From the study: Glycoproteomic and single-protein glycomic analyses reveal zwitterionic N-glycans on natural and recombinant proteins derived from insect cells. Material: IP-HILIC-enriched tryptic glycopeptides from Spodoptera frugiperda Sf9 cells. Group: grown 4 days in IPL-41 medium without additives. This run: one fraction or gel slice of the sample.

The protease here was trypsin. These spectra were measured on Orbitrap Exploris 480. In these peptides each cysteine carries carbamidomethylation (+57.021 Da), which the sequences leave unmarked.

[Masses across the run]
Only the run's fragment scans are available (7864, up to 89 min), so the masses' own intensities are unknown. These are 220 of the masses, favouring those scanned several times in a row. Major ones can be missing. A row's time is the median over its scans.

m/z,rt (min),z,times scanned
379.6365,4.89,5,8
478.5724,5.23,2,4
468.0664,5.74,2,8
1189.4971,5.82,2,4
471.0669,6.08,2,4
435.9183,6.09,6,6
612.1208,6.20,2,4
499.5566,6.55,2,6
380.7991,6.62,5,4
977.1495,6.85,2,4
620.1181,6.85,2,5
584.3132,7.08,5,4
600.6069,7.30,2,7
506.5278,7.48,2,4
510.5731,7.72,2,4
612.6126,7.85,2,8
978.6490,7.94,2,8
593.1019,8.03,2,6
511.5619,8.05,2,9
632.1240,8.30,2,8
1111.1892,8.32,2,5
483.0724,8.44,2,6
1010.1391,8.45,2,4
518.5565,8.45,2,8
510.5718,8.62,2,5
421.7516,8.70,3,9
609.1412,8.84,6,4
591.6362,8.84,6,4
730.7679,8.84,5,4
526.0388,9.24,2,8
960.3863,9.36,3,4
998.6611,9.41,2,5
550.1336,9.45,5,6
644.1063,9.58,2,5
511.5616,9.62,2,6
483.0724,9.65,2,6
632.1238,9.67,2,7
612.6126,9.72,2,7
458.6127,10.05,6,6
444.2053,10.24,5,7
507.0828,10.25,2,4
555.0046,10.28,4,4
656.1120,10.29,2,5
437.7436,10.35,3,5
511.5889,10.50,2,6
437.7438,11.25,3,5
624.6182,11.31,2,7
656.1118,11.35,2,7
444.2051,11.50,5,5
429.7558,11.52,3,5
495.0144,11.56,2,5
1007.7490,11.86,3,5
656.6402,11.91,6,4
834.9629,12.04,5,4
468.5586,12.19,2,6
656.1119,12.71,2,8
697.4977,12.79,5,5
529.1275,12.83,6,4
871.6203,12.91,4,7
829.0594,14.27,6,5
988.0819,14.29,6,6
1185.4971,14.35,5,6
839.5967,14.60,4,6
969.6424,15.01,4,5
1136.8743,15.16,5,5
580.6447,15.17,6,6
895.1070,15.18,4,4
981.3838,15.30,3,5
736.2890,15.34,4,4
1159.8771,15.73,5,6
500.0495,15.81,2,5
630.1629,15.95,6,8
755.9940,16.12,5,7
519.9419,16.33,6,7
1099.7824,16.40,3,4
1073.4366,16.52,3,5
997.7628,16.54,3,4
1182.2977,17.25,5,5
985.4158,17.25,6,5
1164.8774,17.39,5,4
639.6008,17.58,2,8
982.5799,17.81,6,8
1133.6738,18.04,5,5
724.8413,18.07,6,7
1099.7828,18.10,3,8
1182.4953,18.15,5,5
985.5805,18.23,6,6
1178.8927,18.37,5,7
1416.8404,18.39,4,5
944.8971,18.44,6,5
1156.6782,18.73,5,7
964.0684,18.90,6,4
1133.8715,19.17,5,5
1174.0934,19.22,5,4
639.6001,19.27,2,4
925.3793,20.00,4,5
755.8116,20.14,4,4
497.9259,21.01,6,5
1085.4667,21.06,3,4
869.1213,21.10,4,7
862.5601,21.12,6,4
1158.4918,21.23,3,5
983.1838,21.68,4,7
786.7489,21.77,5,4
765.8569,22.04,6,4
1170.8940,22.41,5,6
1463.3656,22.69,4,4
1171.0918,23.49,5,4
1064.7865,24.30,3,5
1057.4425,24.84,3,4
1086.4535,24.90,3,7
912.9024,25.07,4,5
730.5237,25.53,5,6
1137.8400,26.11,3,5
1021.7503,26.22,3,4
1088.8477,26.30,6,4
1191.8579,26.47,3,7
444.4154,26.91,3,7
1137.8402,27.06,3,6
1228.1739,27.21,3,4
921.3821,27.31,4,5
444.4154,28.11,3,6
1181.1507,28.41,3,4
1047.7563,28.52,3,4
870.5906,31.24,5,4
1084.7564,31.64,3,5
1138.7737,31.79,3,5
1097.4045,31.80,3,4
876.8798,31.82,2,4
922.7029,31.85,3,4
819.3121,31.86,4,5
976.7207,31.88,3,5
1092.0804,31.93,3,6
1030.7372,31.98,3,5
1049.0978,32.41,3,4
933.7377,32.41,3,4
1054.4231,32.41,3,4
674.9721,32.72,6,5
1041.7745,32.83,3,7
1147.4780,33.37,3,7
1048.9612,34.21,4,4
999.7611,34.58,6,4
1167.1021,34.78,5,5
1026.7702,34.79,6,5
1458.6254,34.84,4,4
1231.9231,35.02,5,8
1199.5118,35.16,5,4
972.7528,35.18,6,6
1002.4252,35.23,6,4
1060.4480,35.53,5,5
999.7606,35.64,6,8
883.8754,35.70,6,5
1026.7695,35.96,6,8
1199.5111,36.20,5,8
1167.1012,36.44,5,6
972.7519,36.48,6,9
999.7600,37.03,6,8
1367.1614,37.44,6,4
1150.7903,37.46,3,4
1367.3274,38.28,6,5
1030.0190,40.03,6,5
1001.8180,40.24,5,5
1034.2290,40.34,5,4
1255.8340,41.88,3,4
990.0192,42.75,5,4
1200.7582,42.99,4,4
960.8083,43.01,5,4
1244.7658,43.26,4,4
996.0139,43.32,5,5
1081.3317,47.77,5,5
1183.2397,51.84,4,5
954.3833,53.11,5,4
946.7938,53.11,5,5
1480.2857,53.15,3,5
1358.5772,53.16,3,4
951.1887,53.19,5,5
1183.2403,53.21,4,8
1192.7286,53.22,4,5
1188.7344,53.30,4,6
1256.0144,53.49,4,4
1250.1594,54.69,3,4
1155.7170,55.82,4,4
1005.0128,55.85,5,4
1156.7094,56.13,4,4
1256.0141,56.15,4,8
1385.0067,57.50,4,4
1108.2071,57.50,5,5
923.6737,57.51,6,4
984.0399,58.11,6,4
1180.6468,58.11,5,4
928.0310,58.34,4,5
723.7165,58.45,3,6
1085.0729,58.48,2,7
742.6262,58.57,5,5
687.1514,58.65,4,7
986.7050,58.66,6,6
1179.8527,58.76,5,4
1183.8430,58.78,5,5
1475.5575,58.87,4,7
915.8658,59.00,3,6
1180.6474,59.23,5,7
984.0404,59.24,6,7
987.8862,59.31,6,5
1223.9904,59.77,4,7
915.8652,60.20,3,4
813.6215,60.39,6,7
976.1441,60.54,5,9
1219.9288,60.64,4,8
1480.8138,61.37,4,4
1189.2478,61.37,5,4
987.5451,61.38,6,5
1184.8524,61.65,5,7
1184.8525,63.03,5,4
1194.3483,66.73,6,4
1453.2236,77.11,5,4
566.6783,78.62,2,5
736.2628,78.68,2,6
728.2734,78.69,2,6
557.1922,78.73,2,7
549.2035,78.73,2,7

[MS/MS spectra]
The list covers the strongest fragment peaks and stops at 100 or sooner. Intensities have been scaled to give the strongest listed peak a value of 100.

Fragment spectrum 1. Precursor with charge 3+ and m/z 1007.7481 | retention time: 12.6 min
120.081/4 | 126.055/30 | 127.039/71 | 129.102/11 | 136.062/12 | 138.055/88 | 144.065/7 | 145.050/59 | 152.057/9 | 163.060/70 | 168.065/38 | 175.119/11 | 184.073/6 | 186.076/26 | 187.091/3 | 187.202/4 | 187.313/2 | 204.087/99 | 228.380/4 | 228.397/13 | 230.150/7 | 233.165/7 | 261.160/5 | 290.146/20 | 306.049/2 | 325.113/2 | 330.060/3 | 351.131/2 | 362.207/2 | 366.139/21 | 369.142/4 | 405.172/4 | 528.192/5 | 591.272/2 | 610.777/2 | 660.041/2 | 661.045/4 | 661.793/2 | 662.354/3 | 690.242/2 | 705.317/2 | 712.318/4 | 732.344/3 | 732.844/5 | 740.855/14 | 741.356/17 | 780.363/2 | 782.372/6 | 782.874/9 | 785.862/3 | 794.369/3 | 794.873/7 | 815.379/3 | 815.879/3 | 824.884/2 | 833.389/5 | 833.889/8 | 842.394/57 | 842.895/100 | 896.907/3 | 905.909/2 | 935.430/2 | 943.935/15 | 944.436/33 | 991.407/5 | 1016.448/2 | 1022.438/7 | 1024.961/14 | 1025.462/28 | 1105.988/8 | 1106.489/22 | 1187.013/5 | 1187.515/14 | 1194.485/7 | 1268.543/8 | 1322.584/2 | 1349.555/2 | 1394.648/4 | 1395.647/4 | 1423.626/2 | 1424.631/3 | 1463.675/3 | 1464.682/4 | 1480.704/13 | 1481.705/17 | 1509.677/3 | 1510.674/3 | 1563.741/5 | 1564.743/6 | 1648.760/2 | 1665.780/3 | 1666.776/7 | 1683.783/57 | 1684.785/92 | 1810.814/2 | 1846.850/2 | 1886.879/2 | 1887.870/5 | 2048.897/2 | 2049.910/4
Peak assignments:
mz,ion
175.119,y1
290.146,y2
405.172,y3
591.272,y5
705.317,y6
991.407,y9
610.777,y11 2+
261.160,b2
362.207,b3
662.354,b6
233.165,a2
138.055,ox HexNAc fragment
144.065,ox HexNAc fragment
168.065,ox HexNAc-2H2O
186.076,ox HexNAc-H2O
204.087,ox HexNAc
366.139,ox HexHexNAc
528.192,ox Hex2HexNAc
740.855,Y0 2+
842.394,Y1 2+
943.935,Y2 2+
1024.961,Y3 2+
1105.988,Y4 2+
1187.013,Y5 2+
1480.704,Y0
1683.783,Y1
2048.897,Y3
230.150,internal TK
120.081,F immonium
741.356,Y0 2+ 13C
842.895,Y1 2+ 13C
1025.462,Y3 2+ 13C
1481.705,Y0 13C
1684.785,Y1 13C
2049.910,Y3 13C
Best hit: FLTKGDN(+1540.53)NSVDDR
How sure: high
Not ruled out: n/a

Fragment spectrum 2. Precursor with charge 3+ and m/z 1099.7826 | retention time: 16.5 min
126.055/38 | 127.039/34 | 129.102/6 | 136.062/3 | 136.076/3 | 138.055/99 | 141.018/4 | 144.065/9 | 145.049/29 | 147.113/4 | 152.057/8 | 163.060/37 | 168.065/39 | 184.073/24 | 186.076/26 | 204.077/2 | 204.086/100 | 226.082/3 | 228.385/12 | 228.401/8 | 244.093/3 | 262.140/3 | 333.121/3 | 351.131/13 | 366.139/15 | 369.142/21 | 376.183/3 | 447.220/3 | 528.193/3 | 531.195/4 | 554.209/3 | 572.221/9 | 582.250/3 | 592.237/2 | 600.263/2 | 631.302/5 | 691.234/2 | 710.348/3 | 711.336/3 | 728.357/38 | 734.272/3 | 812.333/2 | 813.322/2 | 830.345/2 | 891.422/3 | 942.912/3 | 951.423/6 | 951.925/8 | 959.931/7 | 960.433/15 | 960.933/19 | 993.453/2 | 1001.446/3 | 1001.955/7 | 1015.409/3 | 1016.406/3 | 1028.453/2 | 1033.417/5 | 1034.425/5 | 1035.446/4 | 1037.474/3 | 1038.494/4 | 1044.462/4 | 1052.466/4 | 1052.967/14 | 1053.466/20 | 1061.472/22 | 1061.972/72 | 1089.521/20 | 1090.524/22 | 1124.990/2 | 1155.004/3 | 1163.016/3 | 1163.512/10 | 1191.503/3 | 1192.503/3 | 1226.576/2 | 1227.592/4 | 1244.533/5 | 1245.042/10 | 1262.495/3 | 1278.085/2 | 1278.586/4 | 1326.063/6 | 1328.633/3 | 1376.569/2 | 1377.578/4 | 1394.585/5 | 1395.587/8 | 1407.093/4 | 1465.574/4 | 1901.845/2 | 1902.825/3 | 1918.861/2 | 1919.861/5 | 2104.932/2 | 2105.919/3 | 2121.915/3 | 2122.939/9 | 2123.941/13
Peak assignments:
mz,ion
147.113,y1
262.140,y2
376.183,y3
447.220,y4
631.302,y6
728.357,y7
891.422,y8
1089.521,y10
1226.576,y11
244.093,b2
592.237,b5
830.345,b7
1191.503,b10
129.102,y1-H2O
710.348,y7-H2O
711.336,y7-NH3
226.082,b2-H2O
812.333,b7-H2O
813.322,b7-NH3
1163.512,a10
138.055,ox HexNAc fragment
144.065,ox HexNAc fragment
168.065,ox HexNAc-2H2O
186.076,ox HexNAc-H2O
204.086,ox HexNAc
366.139,ox HexHexNAc
528.193,ox Hex2HexNAc
959.931,Y0 2+
1061.472,Y1 2+
1163.016,Y2 2+
1918.861,Y0
582.250,internal PPSAND
136.076,Y immonium
960.433,Y0 2+ 13C
960.933,Y0 2+ 13C2
1090.524,y10 13C
1192.503,b10 13C
Best hit: ENYN(+1378.48)ATHPTYPPSANDK
How sure: high
Not ruled out: n/a

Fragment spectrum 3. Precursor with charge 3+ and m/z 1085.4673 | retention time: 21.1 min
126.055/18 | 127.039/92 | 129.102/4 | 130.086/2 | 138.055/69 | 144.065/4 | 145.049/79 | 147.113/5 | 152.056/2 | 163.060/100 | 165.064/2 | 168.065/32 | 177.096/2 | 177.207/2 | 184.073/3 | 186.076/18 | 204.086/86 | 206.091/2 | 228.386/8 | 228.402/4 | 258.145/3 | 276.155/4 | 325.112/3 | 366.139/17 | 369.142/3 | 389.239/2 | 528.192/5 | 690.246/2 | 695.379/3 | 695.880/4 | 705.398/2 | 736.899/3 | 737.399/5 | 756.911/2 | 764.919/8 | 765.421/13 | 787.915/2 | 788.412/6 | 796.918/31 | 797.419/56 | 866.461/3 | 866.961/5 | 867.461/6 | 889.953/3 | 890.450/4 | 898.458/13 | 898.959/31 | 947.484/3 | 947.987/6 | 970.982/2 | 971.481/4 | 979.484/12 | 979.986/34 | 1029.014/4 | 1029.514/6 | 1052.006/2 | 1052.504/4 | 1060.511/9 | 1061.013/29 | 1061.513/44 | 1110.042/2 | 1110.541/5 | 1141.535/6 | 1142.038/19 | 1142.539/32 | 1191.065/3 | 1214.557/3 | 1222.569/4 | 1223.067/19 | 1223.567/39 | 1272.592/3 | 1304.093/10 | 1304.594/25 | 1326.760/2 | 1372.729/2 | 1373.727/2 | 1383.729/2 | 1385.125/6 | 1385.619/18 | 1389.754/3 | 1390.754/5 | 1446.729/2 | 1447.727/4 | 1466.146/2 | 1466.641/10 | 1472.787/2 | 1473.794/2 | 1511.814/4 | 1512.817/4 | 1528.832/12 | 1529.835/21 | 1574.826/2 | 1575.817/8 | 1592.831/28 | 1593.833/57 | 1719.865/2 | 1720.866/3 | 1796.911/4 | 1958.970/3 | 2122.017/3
Peak assignments:
mz,ion
147.113,y1
276.155,y2
389.239,y3
129.102,y1-H2O
130.086,y1-NH3
258.145,y2-H2O
138.055,ox HexNAc fragment
144.065,ox HexNAc fragment
168.065,ox HexNAc-2H2O
186.076,ox HexNAc-H2O
204.086,ox HexNAc
366.139,ox HexHexNAc
528.192,ox Hex2HexNAc
695.379,Y0 2+
796.918,Y1 2+
898.458,Y2 2+
979.484,Y3 2+
1060.511,Y4 2+
1141.535,Y5 2+
1389.754,Y0
1592.831,Y1
695.880,Y0 2+ 13C
797.419,Y1 2+ 13C
Best hit: QRIQN(+1864.63)LTM(+15.99)IEK
How sure: high
Not ruled out: n/a

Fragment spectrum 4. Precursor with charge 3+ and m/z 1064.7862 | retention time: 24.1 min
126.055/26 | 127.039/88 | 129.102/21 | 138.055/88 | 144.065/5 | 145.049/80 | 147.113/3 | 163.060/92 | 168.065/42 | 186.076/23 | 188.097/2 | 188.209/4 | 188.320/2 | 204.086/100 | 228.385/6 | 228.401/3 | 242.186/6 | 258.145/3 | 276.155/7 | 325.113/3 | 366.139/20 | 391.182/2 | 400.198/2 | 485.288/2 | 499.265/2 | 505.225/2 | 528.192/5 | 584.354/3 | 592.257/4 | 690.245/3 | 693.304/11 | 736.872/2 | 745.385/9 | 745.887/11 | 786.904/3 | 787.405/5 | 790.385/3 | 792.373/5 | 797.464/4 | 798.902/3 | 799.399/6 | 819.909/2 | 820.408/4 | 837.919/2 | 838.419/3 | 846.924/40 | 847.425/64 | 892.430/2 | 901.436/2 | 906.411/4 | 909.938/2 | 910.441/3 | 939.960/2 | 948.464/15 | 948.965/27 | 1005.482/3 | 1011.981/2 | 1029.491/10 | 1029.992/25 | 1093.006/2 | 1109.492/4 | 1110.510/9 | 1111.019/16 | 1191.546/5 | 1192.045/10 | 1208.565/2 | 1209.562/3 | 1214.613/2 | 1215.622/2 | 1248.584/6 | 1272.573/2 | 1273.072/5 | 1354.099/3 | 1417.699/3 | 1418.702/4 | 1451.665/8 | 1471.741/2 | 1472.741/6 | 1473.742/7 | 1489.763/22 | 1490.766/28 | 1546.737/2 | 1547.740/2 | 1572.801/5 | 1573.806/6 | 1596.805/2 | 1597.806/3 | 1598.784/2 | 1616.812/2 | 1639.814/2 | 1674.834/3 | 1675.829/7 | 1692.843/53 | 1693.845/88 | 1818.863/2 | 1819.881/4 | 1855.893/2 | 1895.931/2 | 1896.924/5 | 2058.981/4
Peak assignments:
mz,ion
147.113,y1
276.155,y2
391.182,y3
505.225,y4
592.257,y5
693.304,y6
792.373,y7
906.411,y8
1005.482,y9
1248.584,y11
242.186,b2
485.288,b4
584.354,b5
797.464,b7
1214.613,b11
129.102,y1-H2O
258.145,y2-H2O
138.055,ox HexNAc fragment
144.065,ox HexNAc fragment
168.065,ox HexNAc-2H2O
186.076,ox HexNAc-H2O
204.086,ox HexNAc
366.139,ox HexHexNAc
528.192,ox Hex2HexNAc
745.385,Y0 2+
846.924,Y1 2+
948.464,Y2 2+
1029.491,Y3 2+
1110.510,Y4 2+
1489.763,Y0
1692.843,Y1
1895.931,Y2
400.198,internal WVN
499.265,internal WVNV
745.887,Y0 2+ 13C
847.425,Y1 2+ 13C
948.965,Y2 2+ 13C
1029.992,Y3 2+ 13C
1111.019,Y4 2+ 13C
1215.622,b11 13C
1490.766,Y0 13C
1693.845,Y1 13C
1896.924,Y2 13C
Best hit: IKGWVN(+1702.58)VTSNDEK
How sure: high
Not ruled out: n/a

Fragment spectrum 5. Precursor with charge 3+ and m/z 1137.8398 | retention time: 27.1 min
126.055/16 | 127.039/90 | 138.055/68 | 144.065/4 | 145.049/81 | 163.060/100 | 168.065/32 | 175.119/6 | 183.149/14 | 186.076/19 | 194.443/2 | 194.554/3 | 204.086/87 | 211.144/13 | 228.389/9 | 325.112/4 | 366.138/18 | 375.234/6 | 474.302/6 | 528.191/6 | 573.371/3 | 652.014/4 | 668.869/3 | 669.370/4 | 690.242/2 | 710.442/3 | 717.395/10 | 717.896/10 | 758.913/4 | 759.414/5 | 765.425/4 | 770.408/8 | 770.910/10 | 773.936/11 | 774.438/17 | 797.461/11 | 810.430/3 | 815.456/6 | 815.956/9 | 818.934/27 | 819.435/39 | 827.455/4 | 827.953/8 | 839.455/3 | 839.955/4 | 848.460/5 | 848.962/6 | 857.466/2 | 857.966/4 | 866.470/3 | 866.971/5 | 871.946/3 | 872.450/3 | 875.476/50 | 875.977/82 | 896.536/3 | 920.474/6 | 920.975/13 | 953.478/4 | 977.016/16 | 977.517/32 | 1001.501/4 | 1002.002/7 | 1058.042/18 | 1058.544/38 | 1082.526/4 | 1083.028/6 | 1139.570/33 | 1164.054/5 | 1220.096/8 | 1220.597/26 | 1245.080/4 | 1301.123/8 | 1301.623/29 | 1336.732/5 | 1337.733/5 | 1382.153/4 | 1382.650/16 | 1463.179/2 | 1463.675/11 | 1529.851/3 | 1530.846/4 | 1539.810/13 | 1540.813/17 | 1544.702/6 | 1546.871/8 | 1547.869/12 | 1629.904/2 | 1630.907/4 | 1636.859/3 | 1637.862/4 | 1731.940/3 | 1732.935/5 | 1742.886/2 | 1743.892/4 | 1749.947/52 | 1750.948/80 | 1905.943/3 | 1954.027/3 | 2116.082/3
Peak assignments:
mz,ion
175.119,y1
375.234,y3
474.302,y4
573.371,y5
797.461,y7
896.536,y8
1336.732,y12
668.869,y12 2+
717.395,y13 2+
211.144,b2
819.435,b8-H2O
183.149,a2
138.055,ox HexNAc fragment
144.065,ox HexNAc fragment
168.065,ox HexNAc-2H2O
186.076,ox HexNAc-H2O
204.086,ox HexNAc
366.138,ox HexHexNAc
528.191,ox Hex2HexNAc
773.936,Y0 2+
875.476,Y1 2+
977.016,Y2 2+
1058.042,Y3 2+
1220.096,Y5 2+
1546.871,Y0
1749.947,Y1
669.370,y12 2+ 13C
717.896,y13 2+ 13C
774.438,Y0 2+ 13C
875.977,Y1 2+ 13C
977.517,Y2 2+ 13C
1058.544,Y3 2+ 13C
1337.733,y12 13C
1547.869,Y0 13C
1750.948,Y1 13C
Best hit: IPPQTN(+1864.63)VSHVVTVR
How sure: high
Not ruled out: n/a

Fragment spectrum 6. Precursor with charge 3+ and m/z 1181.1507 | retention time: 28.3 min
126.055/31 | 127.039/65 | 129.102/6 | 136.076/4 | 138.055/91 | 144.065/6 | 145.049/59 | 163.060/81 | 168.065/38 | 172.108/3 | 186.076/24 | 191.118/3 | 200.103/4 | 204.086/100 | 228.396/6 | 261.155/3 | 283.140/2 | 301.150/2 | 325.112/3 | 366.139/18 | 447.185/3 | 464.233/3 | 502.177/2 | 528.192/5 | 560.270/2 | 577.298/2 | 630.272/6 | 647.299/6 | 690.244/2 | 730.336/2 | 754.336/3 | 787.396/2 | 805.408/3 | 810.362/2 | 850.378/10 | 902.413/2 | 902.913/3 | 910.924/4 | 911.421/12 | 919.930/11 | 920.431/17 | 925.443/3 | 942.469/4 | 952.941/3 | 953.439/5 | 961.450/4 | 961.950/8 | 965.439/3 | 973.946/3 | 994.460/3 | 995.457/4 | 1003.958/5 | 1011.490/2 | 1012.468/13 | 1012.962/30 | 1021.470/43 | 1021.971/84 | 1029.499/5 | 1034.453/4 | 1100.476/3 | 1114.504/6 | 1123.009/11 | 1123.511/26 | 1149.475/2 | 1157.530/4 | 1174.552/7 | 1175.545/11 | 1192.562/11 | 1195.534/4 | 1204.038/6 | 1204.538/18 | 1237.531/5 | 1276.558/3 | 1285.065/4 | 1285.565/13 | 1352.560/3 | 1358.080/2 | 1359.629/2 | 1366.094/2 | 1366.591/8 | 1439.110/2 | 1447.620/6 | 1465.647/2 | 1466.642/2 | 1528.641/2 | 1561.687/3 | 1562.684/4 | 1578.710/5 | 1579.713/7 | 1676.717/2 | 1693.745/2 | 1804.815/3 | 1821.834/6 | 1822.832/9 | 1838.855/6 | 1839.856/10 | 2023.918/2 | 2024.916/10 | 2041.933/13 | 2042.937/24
Peak assignments:
mz,ion
261.155,y2
647.299,y6
810.362,y7
1034.453,y9
1149.475,y10
200.103,b2
301.150,b3
577.298,b5
805.408,b7
942.469,b8
1029.499,b9
1192.562,b10
1578.710,b14
129.102,y1-H2O
630.272,y6-NH3
283.140,b3-H2O
447.185,b4-NH3
560.270,b5-NH3
787.396,b7-H2O
925.443,b8-NH3
1011.490,b9-H2O
1012.468,b9-NH3
1174.552,b10-H2O
1175.545,b10-NH3
1359.629,b12-NH3
1561.687,b14-NH3
172.108,a2
138.055,ox HexNAc fragment
144.065,ox HexNAc fragment
168.065,ox HexNAc-2H2O
186.076,ox HexNAc-H2O
204.086,ox HexNAc
366.139,ox HexHexNAc
528.192,ox Hex2HexNAc
919.930,Y0 2+
1021.470,Y1 2+
1123.009,Y2 2+
1204.038,Y3 2+
1285.065,Y4 2+
1366.094,Y5 2+
1838.855,Y0
2041.933,Y1
136.076,Y immonium
920.431,Y0 2+ 13C
1021.971,Y1 2+ 13C
1123.511,Y2 2+ 13C
1204.538,Y3 2+ 13C
1562.684,b14-NH3 13C
1579.713,b14 13C
1839.856,Y0 13C
2042.937,Y1 13C
Best hit: QATYLLDHSYPSSDN(+1702.58)K
How sure: high
Not ruled out: n/a

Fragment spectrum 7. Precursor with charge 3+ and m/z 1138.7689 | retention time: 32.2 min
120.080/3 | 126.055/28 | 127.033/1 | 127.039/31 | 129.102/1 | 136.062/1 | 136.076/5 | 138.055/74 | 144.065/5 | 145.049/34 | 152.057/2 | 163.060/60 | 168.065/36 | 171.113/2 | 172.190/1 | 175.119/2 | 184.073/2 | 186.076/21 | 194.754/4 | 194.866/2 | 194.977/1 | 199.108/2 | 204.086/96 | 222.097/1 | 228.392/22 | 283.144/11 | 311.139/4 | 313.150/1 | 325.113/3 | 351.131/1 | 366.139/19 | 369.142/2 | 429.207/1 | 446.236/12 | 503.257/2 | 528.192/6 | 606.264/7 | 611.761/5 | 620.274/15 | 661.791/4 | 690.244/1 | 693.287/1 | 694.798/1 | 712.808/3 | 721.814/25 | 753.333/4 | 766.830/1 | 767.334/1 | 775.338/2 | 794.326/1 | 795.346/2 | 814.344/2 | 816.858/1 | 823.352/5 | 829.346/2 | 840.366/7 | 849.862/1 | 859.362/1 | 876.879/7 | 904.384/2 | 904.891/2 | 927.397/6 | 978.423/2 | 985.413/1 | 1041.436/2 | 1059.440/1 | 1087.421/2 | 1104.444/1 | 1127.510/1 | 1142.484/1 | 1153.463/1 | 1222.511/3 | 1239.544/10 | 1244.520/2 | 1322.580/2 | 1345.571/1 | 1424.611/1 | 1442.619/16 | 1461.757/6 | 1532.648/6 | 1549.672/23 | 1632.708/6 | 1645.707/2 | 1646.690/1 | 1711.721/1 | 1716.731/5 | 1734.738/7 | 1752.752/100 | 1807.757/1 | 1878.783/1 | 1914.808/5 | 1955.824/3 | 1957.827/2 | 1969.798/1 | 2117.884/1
Peak assignments:
mz,ion
175.119,y1
446.236,y4
606.264,y5
753.333,y6
840.366,y7
927.397,y8
1041.436,y9
1142.484,y10
1239.544,y11
620.274,y11 2+
311.139,b2
1104.444,b9
429.207,y4-NH3
1222.511,y11-NH3
611.761,y11-NH3 2+
693.287,b6-NH3
1087.421,b9-NH3
283.144,a2
138.055,ox HexNAc fragment
144.065,ox HexNAc fragment
168.065,ox HexNAc-2H2O
186.076,ox HexNAc-H2O
204.086,ox HexNAc
366.139,ox HexHexNAc
528.192,ox Hex2HexNAc
775.338,Y0 2+
876.879,Y1 2+
978.423,Y2 2+
1059.440,Y3 2+
1549.672,Y0
1752.752,Y1
1955.824,Y2
2117.884,Y3
171.113,internal PT-CO
199.108,internal PT
313.150,internal PTN
120.080,F immonium
136.076,Y immonium
Best hit: YFPTN(+1864.63)SSFCPSSR
How sure: high
Not ruled out: n/a

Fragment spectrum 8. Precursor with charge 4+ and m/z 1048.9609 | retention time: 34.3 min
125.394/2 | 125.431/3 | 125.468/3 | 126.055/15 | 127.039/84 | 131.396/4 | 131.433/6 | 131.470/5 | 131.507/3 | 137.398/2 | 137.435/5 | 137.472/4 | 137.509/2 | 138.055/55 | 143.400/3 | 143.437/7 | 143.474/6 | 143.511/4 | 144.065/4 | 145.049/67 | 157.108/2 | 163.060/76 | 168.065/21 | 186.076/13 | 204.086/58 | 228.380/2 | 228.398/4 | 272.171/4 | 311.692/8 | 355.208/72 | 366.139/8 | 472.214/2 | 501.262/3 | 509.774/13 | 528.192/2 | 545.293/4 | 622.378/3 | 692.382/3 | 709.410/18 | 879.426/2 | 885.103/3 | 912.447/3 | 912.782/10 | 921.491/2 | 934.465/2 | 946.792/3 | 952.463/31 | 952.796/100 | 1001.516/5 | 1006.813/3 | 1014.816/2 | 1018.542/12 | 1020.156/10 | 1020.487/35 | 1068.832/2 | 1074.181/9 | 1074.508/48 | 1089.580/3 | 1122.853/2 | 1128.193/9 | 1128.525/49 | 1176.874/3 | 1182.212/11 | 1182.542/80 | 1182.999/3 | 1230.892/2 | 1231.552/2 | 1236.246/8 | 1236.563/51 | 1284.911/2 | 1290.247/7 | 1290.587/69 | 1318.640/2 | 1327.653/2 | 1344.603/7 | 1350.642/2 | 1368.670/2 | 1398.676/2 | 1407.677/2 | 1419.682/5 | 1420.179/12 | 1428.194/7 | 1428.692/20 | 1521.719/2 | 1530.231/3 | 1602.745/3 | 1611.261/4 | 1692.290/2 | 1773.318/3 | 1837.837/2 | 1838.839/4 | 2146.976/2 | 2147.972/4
Peak assignments:
mz,ion
272.171,y2
622.378,y5
311.692,y5 2+
709.410,y6
355.208,y6 2+
921.491,y8
1018.542,y9
509.774,y9 2+
1089.580,y10
545.293,y10 2+
472.214,b4
157.108,y1-H2O
692.382,y6-NH3
1001.516,y9-NH3
501.262,y9-NH3 2+
138.055,ox HexNAc fragment
144.065,ox HexNAc fragment
168.065,ox HexNAc-2H2O
186.076,ox HexNAc-H2O
204.086,ox HexNAc
366.139,ox HexHexNAc
528.192,ox Hex2HexNAc
952.463,Y1 3+
1020.156,Y2 3+
1074.181,Y3 3+
1128.193,Y4 3+
1182.212,Y5 3+
1428.194,Y1 2+
952.796,Y1 3+ 13C
1428.692,Y1 2+ 13C
Best hit: RGEEN(+1540.53)VTFCQTQLAPPDSPPRPR
How sure: high
Not ruled out: n/a

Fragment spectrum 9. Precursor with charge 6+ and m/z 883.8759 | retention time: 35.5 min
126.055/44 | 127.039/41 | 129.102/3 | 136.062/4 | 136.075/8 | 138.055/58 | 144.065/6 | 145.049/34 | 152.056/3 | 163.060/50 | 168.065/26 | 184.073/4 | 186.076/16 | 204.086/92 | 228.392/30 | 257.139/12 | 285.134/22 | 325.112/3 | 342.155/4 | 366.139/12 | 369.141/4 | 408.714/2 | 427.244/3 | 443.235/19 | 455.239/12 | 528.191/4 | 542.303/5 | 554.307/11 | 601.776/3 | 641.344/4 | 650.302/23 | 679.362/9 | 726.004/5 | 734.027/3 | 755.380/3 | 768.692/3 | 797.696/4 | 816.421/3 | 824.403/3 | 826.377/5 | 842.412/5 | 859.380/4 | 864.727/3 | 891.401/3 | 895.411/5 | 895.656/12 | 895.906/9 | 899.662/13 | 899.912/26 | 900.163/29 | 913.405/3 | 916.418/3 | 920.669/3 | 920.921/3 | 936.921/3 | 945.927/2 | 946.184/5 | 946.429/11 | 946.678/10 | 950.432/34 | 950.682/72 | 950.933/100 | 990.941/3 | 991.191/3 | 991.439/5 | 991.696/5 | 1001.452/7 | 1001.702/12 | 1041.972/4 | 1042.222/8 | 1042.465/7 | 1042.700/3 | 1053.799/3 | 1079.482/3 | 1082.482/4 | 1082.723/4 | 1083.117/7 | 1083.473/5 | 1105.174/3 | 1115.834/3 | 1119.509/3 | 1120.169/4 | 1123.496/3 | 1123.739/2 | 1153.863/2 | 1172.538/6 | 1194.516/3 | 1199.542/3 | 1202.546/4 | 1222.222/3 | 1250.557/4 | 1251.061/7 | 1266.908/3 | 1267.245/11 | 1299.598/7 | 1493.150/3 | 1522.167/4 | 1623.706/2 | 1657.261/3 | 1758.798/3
Peak assignments:
mz,ion
443.235,y4
542.303,y5
679.362,y6
816.421,y7
408.714,y7 2+
1202.546,y10
601.776,y10 2+
1299.598,y11
650.302,y11 2+
826.377,y21 3+
285.134,b2
342.155,b3
455.239,b4
554.307,b5
641.344,b6
755.380,b8
842.412,b9
1119.509,b11
946.429,b18 2+
1079.482,y18-NH3 2+
824.403,b9-H2O
1083.473,b20-H2O 2+
257.139,a2
427.244,a4
138.055,ox HexNAc fragment
144.065,ox HexNAc fragment
168.065,ox HexNAc-2H2O
186.076,ox HexNAc-H2O
204.086,ox HexNAc
366.139,ox HexHexNAc
528.191,ox Hex2HexNAc
899.662,Y0 4+
950.432,Y1 4+
1266.908,Y1 3+
136.075,Y immonium
899.912,Y0 4+ 13C
900.163,Y0 4+ 13C2
950.682,Y1 4+ 13C
950.933,Y1 4+ 13C2
1267.245,Y1 3+ 13C
Best hit: HFGLVSGGSYN(+1702.58)SSQGCRPYEIPPCEHHVPGNR
How sure: high
Not ruled out: n/a

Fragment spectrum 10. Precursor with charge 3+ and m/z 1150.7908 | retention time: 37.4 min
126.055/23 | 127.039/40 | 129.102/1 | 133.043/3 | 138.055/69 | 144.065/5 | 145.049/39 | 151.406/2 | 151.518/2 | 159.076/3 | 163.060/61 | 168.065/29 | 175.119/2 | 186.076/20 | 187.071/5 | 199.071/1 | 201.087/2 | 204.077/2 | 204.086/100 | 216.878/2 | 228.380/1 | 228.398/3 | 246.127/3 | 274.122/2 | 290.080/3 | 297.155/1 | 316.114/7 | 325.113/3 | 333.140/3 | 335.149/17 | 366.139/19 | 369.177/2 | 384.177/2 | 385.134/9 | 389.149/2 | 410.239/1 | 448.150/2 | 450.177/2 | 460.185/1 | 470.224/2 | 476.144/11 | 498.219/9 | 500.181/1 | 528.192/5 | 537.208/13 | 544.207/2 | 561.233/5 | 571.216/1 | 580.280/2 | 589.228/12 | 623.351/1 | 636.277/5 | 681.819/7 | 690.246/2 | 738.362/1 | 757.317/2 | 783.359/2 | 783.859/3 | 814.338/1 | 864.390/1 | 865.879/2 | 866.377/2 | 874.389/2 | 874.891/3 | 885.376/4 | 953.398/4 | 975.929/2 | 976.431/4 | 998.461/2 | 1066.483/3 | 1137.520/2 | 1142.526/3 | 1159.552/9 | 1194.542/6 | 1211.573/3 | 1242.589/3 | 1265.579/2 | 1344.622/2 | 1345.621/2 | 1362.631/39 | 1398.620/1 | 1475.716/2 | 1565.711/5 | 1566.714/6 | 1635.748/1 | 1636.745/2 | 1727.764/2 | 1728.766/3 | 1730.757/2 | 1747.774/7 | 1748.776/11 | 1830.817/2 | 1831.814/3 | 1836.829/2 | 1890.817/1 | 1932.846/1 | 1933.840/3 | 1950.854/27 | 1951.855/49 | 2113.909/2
Peak assignments:
mz,ion
175.119,y1
335.149,y2
450.177,y3
537.208,y4
636.277,y5
1159.552,y11
580.280,y11 2+
187.071,b2
316.114,b3
476.144,b4
589.228,b5
757.317,b7
814.338,b8
885.376,b9
998.461,b10
1211.573,b12
1142.526,y11-NH3
571.216,b5-H2O
1194.542,b12-NH3
159.076,a2
448.150,a4
561.233,a5
138.055,ox HexNAc fragment
144.065,ox HexNAc fragment
168.065,ox HexNAc-2H2O
186.076,ox HexNAc-H2O
204.086,ox HexNAc
366.139,ox HexHexNAc
528.192,ox Hex2HexNAc
874.389,Y0 2+
975.929,Y1 2+
1747.774,Y0
1950.854,Y1
201.087,internal AE
246.127,internal CL-CO
274.122,internal CL
290.080,internal EC
297.155,internal PAGA
410.239,internal PAGAL
133.043,C(cam) immonium
874.891,Y0 2+ 13C
976.431,Y1 2+ 13C
1748.776,Y0 13C
1951.855,Y1 13C
Best hit: DAECLPAGALN(+1702.58)VSDCR
How sure: high
Not ruled out: n/a

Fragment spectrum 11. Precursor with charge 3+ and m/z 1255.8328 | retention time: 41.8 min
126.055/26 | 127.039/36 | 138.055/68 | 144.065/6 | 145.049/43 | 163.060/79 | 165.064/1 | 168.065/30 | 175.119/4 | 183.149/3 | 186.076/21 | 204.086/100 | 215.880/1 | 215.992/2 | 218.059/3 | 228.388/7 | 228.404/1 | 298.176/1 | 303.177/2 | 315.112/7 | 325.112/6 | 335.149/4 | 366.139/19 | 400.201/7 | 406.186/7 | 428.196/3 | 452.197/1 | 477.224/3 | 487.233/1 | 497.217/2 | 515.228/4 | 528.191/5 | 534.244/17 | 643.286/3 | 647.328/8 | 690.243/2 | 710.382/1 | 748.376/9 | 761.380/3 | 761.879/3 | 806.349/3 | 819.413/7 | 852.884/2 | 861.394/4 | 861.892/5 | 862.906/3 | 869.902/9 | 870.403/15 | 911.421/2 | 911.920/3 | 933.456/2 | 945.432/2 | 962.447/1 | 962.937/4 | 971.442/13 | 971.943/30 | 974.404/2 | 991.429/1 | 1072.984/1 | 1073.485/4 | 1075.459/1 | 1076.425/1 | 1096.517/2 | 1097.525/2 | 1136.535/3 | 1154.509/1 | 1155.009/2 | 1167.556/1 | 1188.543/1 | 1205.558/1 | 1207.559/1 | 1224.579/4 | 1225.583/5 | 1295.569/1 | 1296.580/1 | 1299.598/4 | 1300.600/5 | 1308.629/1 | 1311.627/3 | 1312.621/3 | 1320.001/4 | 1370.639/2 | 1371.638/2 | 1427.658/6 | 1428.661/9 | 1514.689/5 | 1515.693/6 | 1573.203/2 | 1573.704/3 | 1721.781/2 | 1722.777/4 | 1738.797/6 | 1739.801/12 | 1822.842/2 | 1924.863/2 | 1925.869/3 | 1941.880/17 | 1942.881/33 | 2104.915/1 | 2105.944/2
Peak assignments:
mz,ion
175.119,y1
335.149,y2
406.186,y3
477.224,y4
534.244,y5
647.328,y6
748.376,y7
819.413,y8
933.456,y9
1096.517,y10
1167.556,y11
1224.579,y12
761.380,y15 2+
218.059,b2
315.112,b3
428.196,b4
515.228,b5
643.286,b7
806.349,b8
991.429,b10
1205.558,b12
1207.559,y12-NH3
497.217,b5-H2O
974.404,b10-NH3
1075.459,b11-NH3
1188.543,b12-NH3
400.201,a4
487.233,a5
138.055,ox HexNAc fragment
144.065,ox HexNAc fragment
168.065,ox HexNAc-2H2O
186.076,ox HexNAc-H2O
204.086,ox HexNAc
366.139,ox HexHexNAc
528.191,ox Hex2HexNAc
869.902,Y0 2+
971.442,Y1 2+
1072.984,Y2 2+
1738.797,Y0
1941.880,Y1
298.176,internal PLS
761.879,y15 2+ 13C
870.403,Y0 2+ 13C
1097.525,y10 13C
1225.583,y12 13C
1739.801,Y0 13C
1942.881,Y1 13C
Best hit: CGPLSGAYN(+2026.69)ATLGAACR
How sure: high
Not ruled out: n/a

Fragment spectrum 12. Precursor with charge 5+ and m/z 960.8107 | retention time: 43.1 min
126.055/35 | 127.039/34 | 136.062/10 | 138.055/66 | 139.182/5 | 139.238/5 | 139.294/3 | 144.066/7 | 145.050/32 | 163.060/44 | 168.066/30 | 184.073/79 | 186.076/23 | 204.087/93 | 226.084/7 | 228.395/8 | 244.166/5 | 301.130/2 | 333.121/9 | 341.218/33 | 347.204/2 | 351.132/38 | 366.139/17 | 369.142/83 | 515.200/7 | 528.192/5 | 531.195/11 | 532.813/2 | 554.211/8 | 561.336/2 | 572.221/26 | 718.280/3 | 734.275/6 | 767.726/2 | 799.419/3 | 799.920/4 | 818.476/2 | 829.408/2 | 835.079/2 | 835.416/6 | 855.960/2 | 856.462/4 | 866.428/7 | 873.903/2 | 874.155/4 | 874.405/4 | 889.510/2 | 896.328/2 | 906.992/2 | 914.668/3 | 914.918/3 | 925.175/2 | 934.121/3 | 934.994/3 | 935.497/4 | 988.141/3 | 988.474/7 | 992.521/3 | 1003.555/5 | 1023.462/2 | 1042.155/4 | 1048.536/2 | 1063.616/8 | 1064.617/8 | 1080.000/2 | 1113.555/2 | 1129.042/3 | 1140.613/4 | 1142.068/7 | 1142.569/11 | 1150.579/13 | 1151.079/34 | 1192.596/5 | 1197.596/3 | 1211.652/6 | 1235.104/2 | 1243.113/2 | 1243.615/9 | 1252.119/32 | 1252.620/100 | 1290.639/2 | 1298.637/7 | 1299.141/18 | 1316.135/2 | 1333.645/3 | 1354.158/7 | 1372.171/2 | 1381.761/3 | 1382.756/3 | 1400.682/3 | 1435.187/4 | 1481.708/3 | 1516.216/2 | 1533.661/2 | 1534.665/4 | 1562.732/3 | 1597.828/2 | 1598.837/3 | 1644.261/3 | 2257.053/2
Peak assignments:
mz,ion
347.204,y3
561.336,y5
818.476,y8
889.510,y9
1003.555,y10
1140.613,y11
1211.652,y12
1381.761,y14
1597.828,y16
799.419,y16 2+
855.960,y17 2+
934.994,y19 2+
138.055,ox HexNAc fragment
144.066,ox HexNAc fragment
168.066,ox HexNAc-2H2O
186.076,ox HexNAc-H2O
204.087,ox HexNAc
366.139,ox HexHexNAc
528.192,ox Hex2HexNAc
835.079,Y1 3+
1150.579,Y0 2+
1252.119,Y1 2+
799.920,y16 2+ 13C
835.416,Y1 3+ 13C
856.462,y17 2+ 13C
935.497,y19 2+ 13C
1151.079,Y0 2+ 13C
1382.756,y14 13C
1598.837,y16 13C
Best hit: STENGTLTDAVAHNAGSLTITAR with an N-glycan of about 2499 Da, composition not settled, taking the precursor as the M+1 isotope peak
How sure: high
Not ruled out: n/a

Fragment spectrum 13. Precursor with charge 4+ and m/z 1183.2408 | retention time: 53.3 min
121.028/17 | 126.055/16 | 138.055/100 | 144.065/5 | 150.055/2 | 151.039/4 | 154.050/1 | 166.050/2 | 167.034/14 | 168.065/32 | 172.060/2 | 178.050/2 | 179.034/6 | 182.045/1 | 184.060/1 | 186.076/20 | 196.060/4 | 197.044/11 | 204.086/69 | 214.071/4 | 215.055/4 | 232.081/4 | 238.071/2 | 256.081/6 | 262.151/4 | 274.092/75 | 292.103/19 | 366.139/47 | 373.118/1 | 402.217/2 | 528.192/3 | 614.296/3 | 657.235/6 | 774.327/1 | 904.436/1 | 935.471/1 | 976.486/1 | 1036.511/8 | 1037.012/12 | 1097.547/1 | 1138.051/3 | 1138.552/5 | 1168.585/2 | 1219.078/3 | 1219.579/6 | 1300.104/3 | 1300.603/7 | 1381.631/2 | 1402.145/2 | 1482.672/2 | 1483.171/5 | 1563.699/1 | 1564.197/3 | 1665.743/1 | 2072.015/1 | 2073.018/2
Peak assignments:
mz,ion
262.151,y2
402.217,b3
614.296,b5
774.327,b6
1097.547,b9
1168.585,b10
138.055,ox HexNAc fragment
144.065,ox HexNAc fragment
168.065,ox HexNAc-2H2O
186.076,ox HexNAc-H2O
204.086,ox HexNAc
274.092,ox NeuAc-H2O
292.103,ox NeuAc
366.139,ox HexHexNAc
528.192,ox Hex2HexNAc
657.235,ox HexHexNAcNeuAc
1036.511,Y1 2+
1138.051,Y2 2+
1219.078,Y3 2+
1300.104,Y4 2+
2072.015,Y1
373.118,internal CPD
1037.012,Y1 2+ 13C
1138.552,Y2 2+ 13C
1219.579,Y3 2+ 13C
1300.603,Y4 2+ 13C
2073.018,Y1 13C
Best hit: KLCPDCPLLAPLN(+2861.00)DSR
How sure: high
Not ruled out: n/a

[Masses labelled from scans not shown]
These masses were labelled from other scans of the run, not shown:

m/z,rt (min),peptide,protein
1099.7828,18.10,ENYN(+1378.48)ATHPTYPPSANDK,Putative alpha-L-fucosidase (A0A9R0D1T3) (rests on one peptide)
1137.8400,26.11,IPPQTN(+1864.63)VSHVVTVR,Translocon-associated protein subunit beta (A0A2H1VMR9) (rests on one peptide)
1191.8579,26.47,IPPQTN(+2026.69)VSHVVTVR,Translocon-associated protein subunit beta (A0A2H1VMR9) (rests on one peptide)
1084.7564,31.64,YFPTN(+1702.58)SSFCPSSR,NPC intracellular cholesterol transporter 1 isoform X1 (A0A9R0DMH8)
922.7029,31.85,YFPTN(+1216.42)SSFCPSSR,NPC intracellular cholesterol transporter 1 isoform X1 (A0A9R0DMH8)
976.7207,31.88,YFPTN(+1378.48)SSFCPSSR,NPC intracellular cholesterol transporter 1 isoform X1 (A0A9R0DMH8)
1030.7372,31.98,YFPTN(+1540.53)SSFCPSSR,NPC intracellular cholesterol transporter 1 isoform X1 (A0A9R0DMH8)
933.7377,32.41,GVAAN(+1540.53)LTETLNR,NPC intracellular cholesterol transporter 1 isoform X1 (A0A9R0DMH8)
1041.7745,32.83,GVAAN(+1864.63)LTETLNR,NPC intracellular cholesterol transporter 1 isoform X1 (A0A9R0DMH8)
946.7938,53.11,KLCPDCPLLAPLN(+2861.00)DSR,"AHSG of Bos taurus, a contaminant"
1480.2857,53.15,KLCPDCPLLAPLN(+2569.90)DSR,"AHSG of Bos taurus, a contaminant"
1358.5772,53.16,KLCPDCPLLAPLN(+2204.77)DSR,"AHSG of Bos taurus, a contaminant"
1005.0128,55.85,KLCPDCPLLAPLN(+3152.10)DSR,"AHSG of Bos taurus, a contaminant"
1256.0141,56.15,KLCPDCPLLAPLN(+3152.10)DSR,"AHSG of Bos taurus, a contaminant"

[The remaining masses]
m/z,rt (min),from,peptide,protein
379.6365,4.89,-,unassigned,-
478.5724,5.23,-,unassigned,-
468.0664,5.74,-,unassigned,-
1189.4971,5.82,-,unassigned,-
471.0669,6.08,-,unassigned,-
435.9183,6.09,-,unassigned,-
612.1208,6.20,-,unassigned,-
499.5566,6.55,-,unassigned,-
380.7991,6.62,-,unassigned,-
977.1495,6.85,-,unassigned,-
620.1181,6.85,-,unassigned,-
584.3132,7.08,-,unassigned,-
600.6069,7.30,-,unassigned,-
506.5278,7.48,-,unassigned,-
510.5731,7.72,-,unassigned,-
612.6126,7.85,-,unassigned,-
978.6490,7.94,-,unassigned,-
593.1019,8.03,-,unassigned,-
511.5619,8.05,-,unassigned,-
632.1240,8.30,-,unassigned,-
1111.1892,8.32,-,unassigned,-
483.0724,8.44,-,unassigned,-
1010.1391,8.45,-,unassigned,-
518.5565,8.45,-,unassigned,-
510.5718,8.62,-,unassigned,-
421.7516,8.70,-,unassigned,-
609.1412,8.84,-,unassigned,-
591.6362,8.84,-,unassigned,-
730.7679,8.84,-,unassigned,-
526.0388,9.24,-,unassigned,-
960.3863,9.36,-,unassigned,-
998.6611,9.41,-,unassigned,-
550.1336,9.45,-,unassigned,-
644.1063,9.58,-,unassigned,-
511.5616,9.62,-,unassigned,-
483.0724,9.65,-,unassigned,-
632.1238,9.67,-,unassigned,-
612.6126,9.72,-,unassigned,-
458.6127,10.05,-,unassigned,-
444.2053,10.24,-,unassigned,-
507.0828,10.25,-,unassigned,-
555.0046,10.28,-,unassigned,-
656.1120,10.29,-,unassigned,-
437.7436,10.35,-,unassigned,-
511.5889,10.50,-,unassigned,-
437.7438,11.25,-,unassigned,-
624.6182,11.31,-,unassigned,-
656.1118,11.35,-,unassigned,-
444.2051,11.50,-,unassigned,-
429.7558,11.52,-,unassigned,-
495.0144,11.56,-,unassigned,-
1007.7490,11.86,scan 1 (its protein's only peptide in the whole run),FLTKGDN(+1540.53)NSVDDR,Signal peptidase complex catalytic subunit SEC11 (A0A9R0D330) (rests on one peptide)
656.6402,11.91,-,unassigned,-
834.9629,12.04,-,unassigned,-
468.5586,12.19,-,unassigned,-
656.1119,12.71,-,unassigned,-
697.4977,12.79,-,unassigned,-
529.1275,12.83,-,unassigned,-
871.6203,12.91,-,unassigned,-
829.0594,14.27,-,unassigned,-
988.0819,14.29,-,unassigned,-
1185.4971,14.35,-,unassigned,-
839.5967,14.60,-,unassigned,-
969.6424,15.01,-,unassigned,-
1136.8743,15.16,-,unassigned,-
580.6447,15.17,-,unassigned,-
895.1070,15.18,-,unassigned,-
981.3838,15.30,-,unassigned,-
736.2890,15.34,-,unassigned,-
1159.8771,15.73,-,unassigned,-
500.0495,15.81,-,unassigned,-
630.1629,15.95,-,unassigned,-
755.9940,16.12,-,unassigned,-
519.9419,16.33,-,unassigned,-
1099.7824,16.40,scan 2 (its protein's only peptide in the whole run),ENYN(+1378.48)ATHPTYPPSANDK,Putative alpha-L-fucosidase (A0A9R0D1T3) (rests on one peptide)
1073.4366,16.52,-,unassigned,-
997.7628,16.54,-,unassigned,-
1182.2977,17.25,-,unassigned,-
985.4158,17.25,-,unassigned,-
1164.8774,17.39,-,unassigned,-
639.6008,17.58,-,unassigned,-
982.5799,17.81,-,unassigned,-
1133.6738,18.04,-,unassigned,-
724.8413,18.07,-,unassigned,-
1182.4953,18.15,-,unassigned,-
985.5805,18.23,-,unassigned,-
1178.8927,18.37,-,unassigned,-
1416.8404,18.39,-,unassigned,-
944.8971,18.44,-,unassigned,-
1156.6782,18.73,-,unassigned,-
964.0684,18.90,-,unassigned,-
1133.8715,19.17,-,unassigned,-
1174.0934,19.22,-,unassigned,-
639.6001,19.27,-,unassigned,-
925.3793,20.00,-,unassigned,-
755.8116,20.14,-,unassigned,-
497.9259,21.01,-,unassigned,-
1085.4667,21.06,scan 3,QRIQN(+1864.63)LTM(+15.99)IEK,SFRICE_023375 (A0A2H1V761)
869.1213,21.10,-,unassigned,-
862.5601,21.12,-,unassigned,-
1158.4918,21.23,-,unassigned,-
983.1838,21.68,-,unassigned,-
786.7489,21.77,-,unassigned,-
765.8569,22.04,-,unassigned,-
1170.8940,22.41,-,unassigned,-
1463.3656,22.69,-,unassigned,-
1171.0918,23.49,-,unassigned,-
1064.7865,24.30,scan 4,IKGWVN(+1702.58)VTSNDEK,SFRICE_002000 (A0A2H1W2A2)
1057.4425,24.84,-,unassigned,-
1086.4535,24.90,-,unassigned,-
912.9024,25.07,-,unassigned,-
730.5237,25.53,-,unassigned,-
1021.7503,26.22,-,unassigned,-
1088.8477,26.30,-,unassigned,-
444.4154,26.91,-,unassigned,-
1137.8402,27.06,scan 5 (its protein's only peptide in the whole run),IPPQTN(+1864.63)VSHVVTVR,Translocon-associated protein subunit beta (A0A2H1VMR9) (rests on one peptide)
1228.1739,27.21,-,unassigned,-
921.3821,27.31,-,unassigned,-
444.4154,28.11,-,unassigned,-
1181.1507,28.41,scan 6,QATYLLDHSYPSSDN(+1702.58)K,UDP-glucose:glycoprotein glucosyltransferase (A0A9R0CUB4)
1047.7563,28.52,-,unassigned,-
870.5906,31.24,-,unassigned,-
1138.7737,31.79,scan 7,YFPTN(+1864.63)SSFCPSSR,NPC intracellular cholesterol transporter 1 isoform X1 (A0A9R0DMH8)
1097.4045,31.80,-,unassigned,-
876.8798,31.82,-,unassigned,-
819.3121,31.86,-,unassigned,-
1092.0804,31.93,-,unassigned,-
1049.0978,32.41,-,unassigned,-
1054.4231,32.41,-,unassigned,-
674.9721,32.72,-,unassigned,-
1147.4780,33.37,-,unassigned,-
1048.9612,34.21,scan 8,RGEEN(+1540.53)VTFCQTQLAPPDSPPRPR,protein-tyrosine-phosphatase (A0A9R0DZH3)
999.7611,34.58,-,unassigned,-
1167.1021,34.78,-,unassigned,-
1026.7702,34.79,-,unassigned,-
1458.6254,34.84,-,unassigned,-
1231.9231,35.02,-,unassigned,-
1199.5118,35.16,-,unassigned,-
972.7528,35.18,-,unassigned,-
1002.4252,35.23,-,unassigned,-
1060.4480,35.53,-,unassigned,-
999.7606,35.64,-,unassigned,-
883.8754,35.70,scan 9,HFGLVSGGSYN(+1702.58)SSQGCRPYEIPPCEHHVPGNR,Cathepsin B-like (A0A9R0CXK9)
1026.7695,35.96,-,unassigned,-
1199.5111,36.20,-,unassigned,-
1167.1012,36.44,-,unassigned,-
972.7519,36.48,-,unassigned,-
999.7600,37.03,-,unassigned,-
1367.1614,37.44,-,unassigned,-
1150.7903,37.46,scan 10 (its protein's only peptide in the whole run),DAECLPAGALN(+1702.58)VSDCR,Protein croquemort isoform X1 (A0A9R0E976) (rests on one peptide)
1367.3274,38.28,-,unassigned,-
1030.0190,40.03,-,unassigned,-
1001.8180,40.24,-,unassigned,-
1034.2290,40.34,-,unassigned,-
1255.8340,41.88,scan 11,CGPLSGAYN(+2026.69)ATLGAACR,Prominin-like protein isoform X1 (A0A9R0E8B7)
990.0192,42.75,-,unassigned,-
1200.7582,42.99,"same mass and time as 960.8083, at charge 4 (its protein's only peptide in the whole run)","STENGTLTDAVAHNAGSLTITAR plus an N-glycan near 2499 Da; its composition is open, taking the precursor as the M+1 isotope peak",Nuclear pore membrane glycoprotein 210 (A0A9R0ETW6) (rests on one peptide)
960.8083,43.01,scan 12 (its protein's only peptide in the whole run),"STENGTLTDAVAHNAGSLTITAR carrying about 2499 Da of N-glycan of unsettled composition, taking the precursor as the M+1 isotope peak",Nuclear pore membrane glycoprotein 210 (A0A9R0ETW6) (rests on one peptide)
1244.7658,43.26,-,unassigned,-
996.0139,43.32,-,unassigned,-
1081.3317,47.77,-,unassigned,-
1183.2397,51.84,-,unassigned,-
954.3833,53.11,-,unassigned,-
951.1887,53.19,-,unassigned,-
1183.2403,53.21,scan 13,KLCPDCPLLAPLN(+2861.00)DSR,"AHSG of Bos taurus, a contaminant"
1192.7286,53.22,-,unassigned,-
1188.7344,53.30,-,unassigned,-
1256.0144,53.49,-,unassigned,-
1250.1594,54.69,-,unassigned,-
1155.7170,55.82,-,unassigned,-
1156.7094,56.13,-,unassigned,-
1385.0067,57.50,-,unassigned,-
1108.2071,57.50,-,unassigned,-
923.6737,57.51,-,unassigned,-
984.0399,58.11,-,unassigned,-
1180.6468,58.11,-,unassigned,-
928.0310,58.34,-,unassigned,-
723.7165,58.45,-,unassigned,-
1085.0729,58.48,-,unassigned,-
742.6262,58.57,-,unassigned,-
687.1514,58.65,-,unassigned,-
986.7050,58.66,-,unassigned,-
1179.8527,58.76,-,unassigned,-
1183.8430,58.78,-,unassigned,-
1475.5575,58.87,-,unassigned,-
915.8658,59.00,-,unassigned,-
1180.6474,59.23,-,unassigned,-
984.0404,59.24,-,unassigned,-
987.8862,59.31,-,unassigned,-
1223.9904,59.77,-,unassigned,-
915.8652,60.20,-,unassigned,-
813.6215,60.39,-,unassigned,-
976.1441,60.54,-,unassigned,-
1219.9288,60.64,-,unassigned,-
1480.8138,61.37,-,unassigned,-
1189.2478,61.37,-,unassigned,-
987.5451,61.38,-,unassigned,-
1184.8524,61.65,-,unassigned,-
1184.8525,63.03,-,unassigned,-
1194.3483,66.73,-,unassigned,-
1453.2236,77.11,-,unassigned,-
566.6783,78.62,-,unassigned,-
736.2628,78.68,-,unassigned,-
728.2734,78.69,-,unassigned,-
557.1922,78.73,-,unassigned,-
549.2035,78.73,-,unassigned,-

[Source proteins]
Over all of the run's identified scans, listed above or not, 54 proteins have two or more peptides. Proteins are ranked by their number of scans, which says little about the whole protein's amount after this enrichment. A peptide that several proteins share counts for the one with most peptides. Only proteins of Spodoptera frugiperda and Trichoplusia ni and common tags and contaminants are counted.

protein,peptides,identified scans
"NPC intracellular cholesterol transporter 1 isoform X1 (LOC118272229, A0A9R0DMH8)",5,94
"Alpha-2-HS-glycoprotein (AHSG, P12763, Bos taurus), a common contaminant",2,65
"SFRICE_040026 (SFRICE_040026, A0A2H1WNK9)",9,59
"SFRICE_002918 (SFRICE_002918, A0A2H1VEI4)",2,46
"Lysosome-associated membrane glycoprotein 5 (LOC118273223, A0A9R0DA81)",3,39
"Cathepsin B-like (LOC118264335, A0A9R0CXK9)",3,29
"protein-tyrosine-phosphatase (LOC118280661, A0A9R0DZH3)",3,23
"SFRICE_002000 (SFRICE_002000, A0A2H1W2A2)",2,23
"Laminin subunit alpha isoform X1 (LOC118263853, A0A9R0F4E5)",13,21
"Nicastrin (LOC118262424, A0A9R0CUC1)",2,21
"Dihydrolipoyllysine-residue succinyltransferase component of 2-oxoglutarate dehydrogenase complex, mitochondrial (LOC113492358, A0A7E5VBH2, Trichoplusia ni)",2,21
"Protein bark beetle isoform X1 (LOC118265475, A0A9R0EH76)",5,18
"Protein tweety homolog (LOC118264131, A0A9R0F688)",2,17
"Tyrosine-protein kinase receptor (LOC118270523, A0A9R0DWM3)",5,15
"SFRICE_023375 (SFRICE_023375, A0A2H1V761)",2,15
"Protein scabrous (LOC118265668, A0A9R0CZ95)",5,14
"Uncharacterized protein LOC118269000 isoform X4 (LOC118269000, A0A9R0EK25)",4,13
"Laminin subunit gamma-1 (LOC118261874, A0A9R0CTG2)",6,12
"Prominin-like protein isoform X1 (LOC118264558, A0A9R0E8B7)",4,12
"Heparanase (LOC118262660, A0A2H1VBP0)",4,12
"UDP-glucose:glycoprotein glucosyltransferase (LOC118262403, A0A9R0CUB4)",2,12
"beta-glucosidase (SFRICE_026911, A0A2H1WB70)",2,11
"SFRICE_024302 (SFRICE_024302, A0A2H1WP45)",5,10
"SPARC (LOC118269687, A0A9R0D5F5)",3,10
"Mannosyltransferase (LOC118275590, A0A9R0DDR4)",2,9
"Integrin alpha-PS1 isoform X1 (LOC118268865, A0A9R0D4A8)",3,7
"Leucine-rich repeat-containing protein 4B (LOC118265358, A0A9R0CYT7)",2,7
"SID1 transmembrane family member 1 (LOC118280242, A0A9R0F0H4)",3,6
"Hypoxia up-regulated protein 1 (LOC126910758, A0A9R0DNN6)",2,6
"Vanin-like protein 2 isoform X2 (LOC118274957, A0A9R0DD05)",2,6
"N-acetylglucosamine-6-sulfatase isoform X1 (LOC118274981, A0A9R0EXE2)",2,6
"Uncharacterized protein LOC118264298 (LOC118264298, A0A9R0E971)",2,6
"Sortilin-related receptor (LOC118267786, A0A9R0D2J0)",4,5
"Carboxypeptidase (LOC118274807, A0A9R0DCT5)",3,5
"Attractin-like protein 1 isoform X1 (LOC118270607, A0A9R0EYI5)",2,5
"Pulmonary surfactant-associated protein B (LOC118265213, A0A9R0EA71)",2,5
"Thioredoxin domain-containing protein 11 (LOC118264416, A0A9R0F581)",2,5
"SFRICE_003104 (SFRICE_003104, A0A2H1VGH5)",2,5
"Adenosine deaminase (SFRICE_006874, A0A2H1VBV3)",3,4
"27 kDa hemolymph protein isoform X1 (LOC118281180, A0A9R0ESY5)",3,4
"Integrin beta (SFRICE_000565, A0A2H1WGL4)",2,4
"Nucleolar protein dao-5 isoform X1 (LOC118281650, A0A9R0DKC0)",2,4
"Fucosyltransferase (LOC118264033, A0A9R0CX09)",2,4
"Hemolin (LOC118275461, A0A9R0EXC1)",3,3
"Cytokine receptor (LOC118281769, A0A9R0ETD7)",3,3
"SFRICE_018658 (SFRICE_018658, A0A2H1WDY9)",2,3
"SFRICE_008314 (SFRICE_008314, A0A2H1WAL2)",2,3
"Irregular chiasm C-roughest protein isoform X1 (LOC118276681, A0A9R0DFW4)",2,3
"Platelet endothelial aggregation receptor 1 (LOC118268307, A0A9R0EBP2)",2,3
"Alpha-(1,6)-fucosyltransferase isoform X1 (LOC118267390, A0A9R0DN98)",2,3
"Uncharacterized protein LOC118263291 (LOC118263291, A0A9R0EFQ6)",2,3
"Glutathione S-transferase 1 (SFRICE000656.2, A0A2H1WG82)",2,3
"SFRICE_023162 (SFRICE_023162, A0A2H1VGF8)",2,2
"SFRICE_019022 (SFRICE_019022, A0A2H1WPI9)",2,2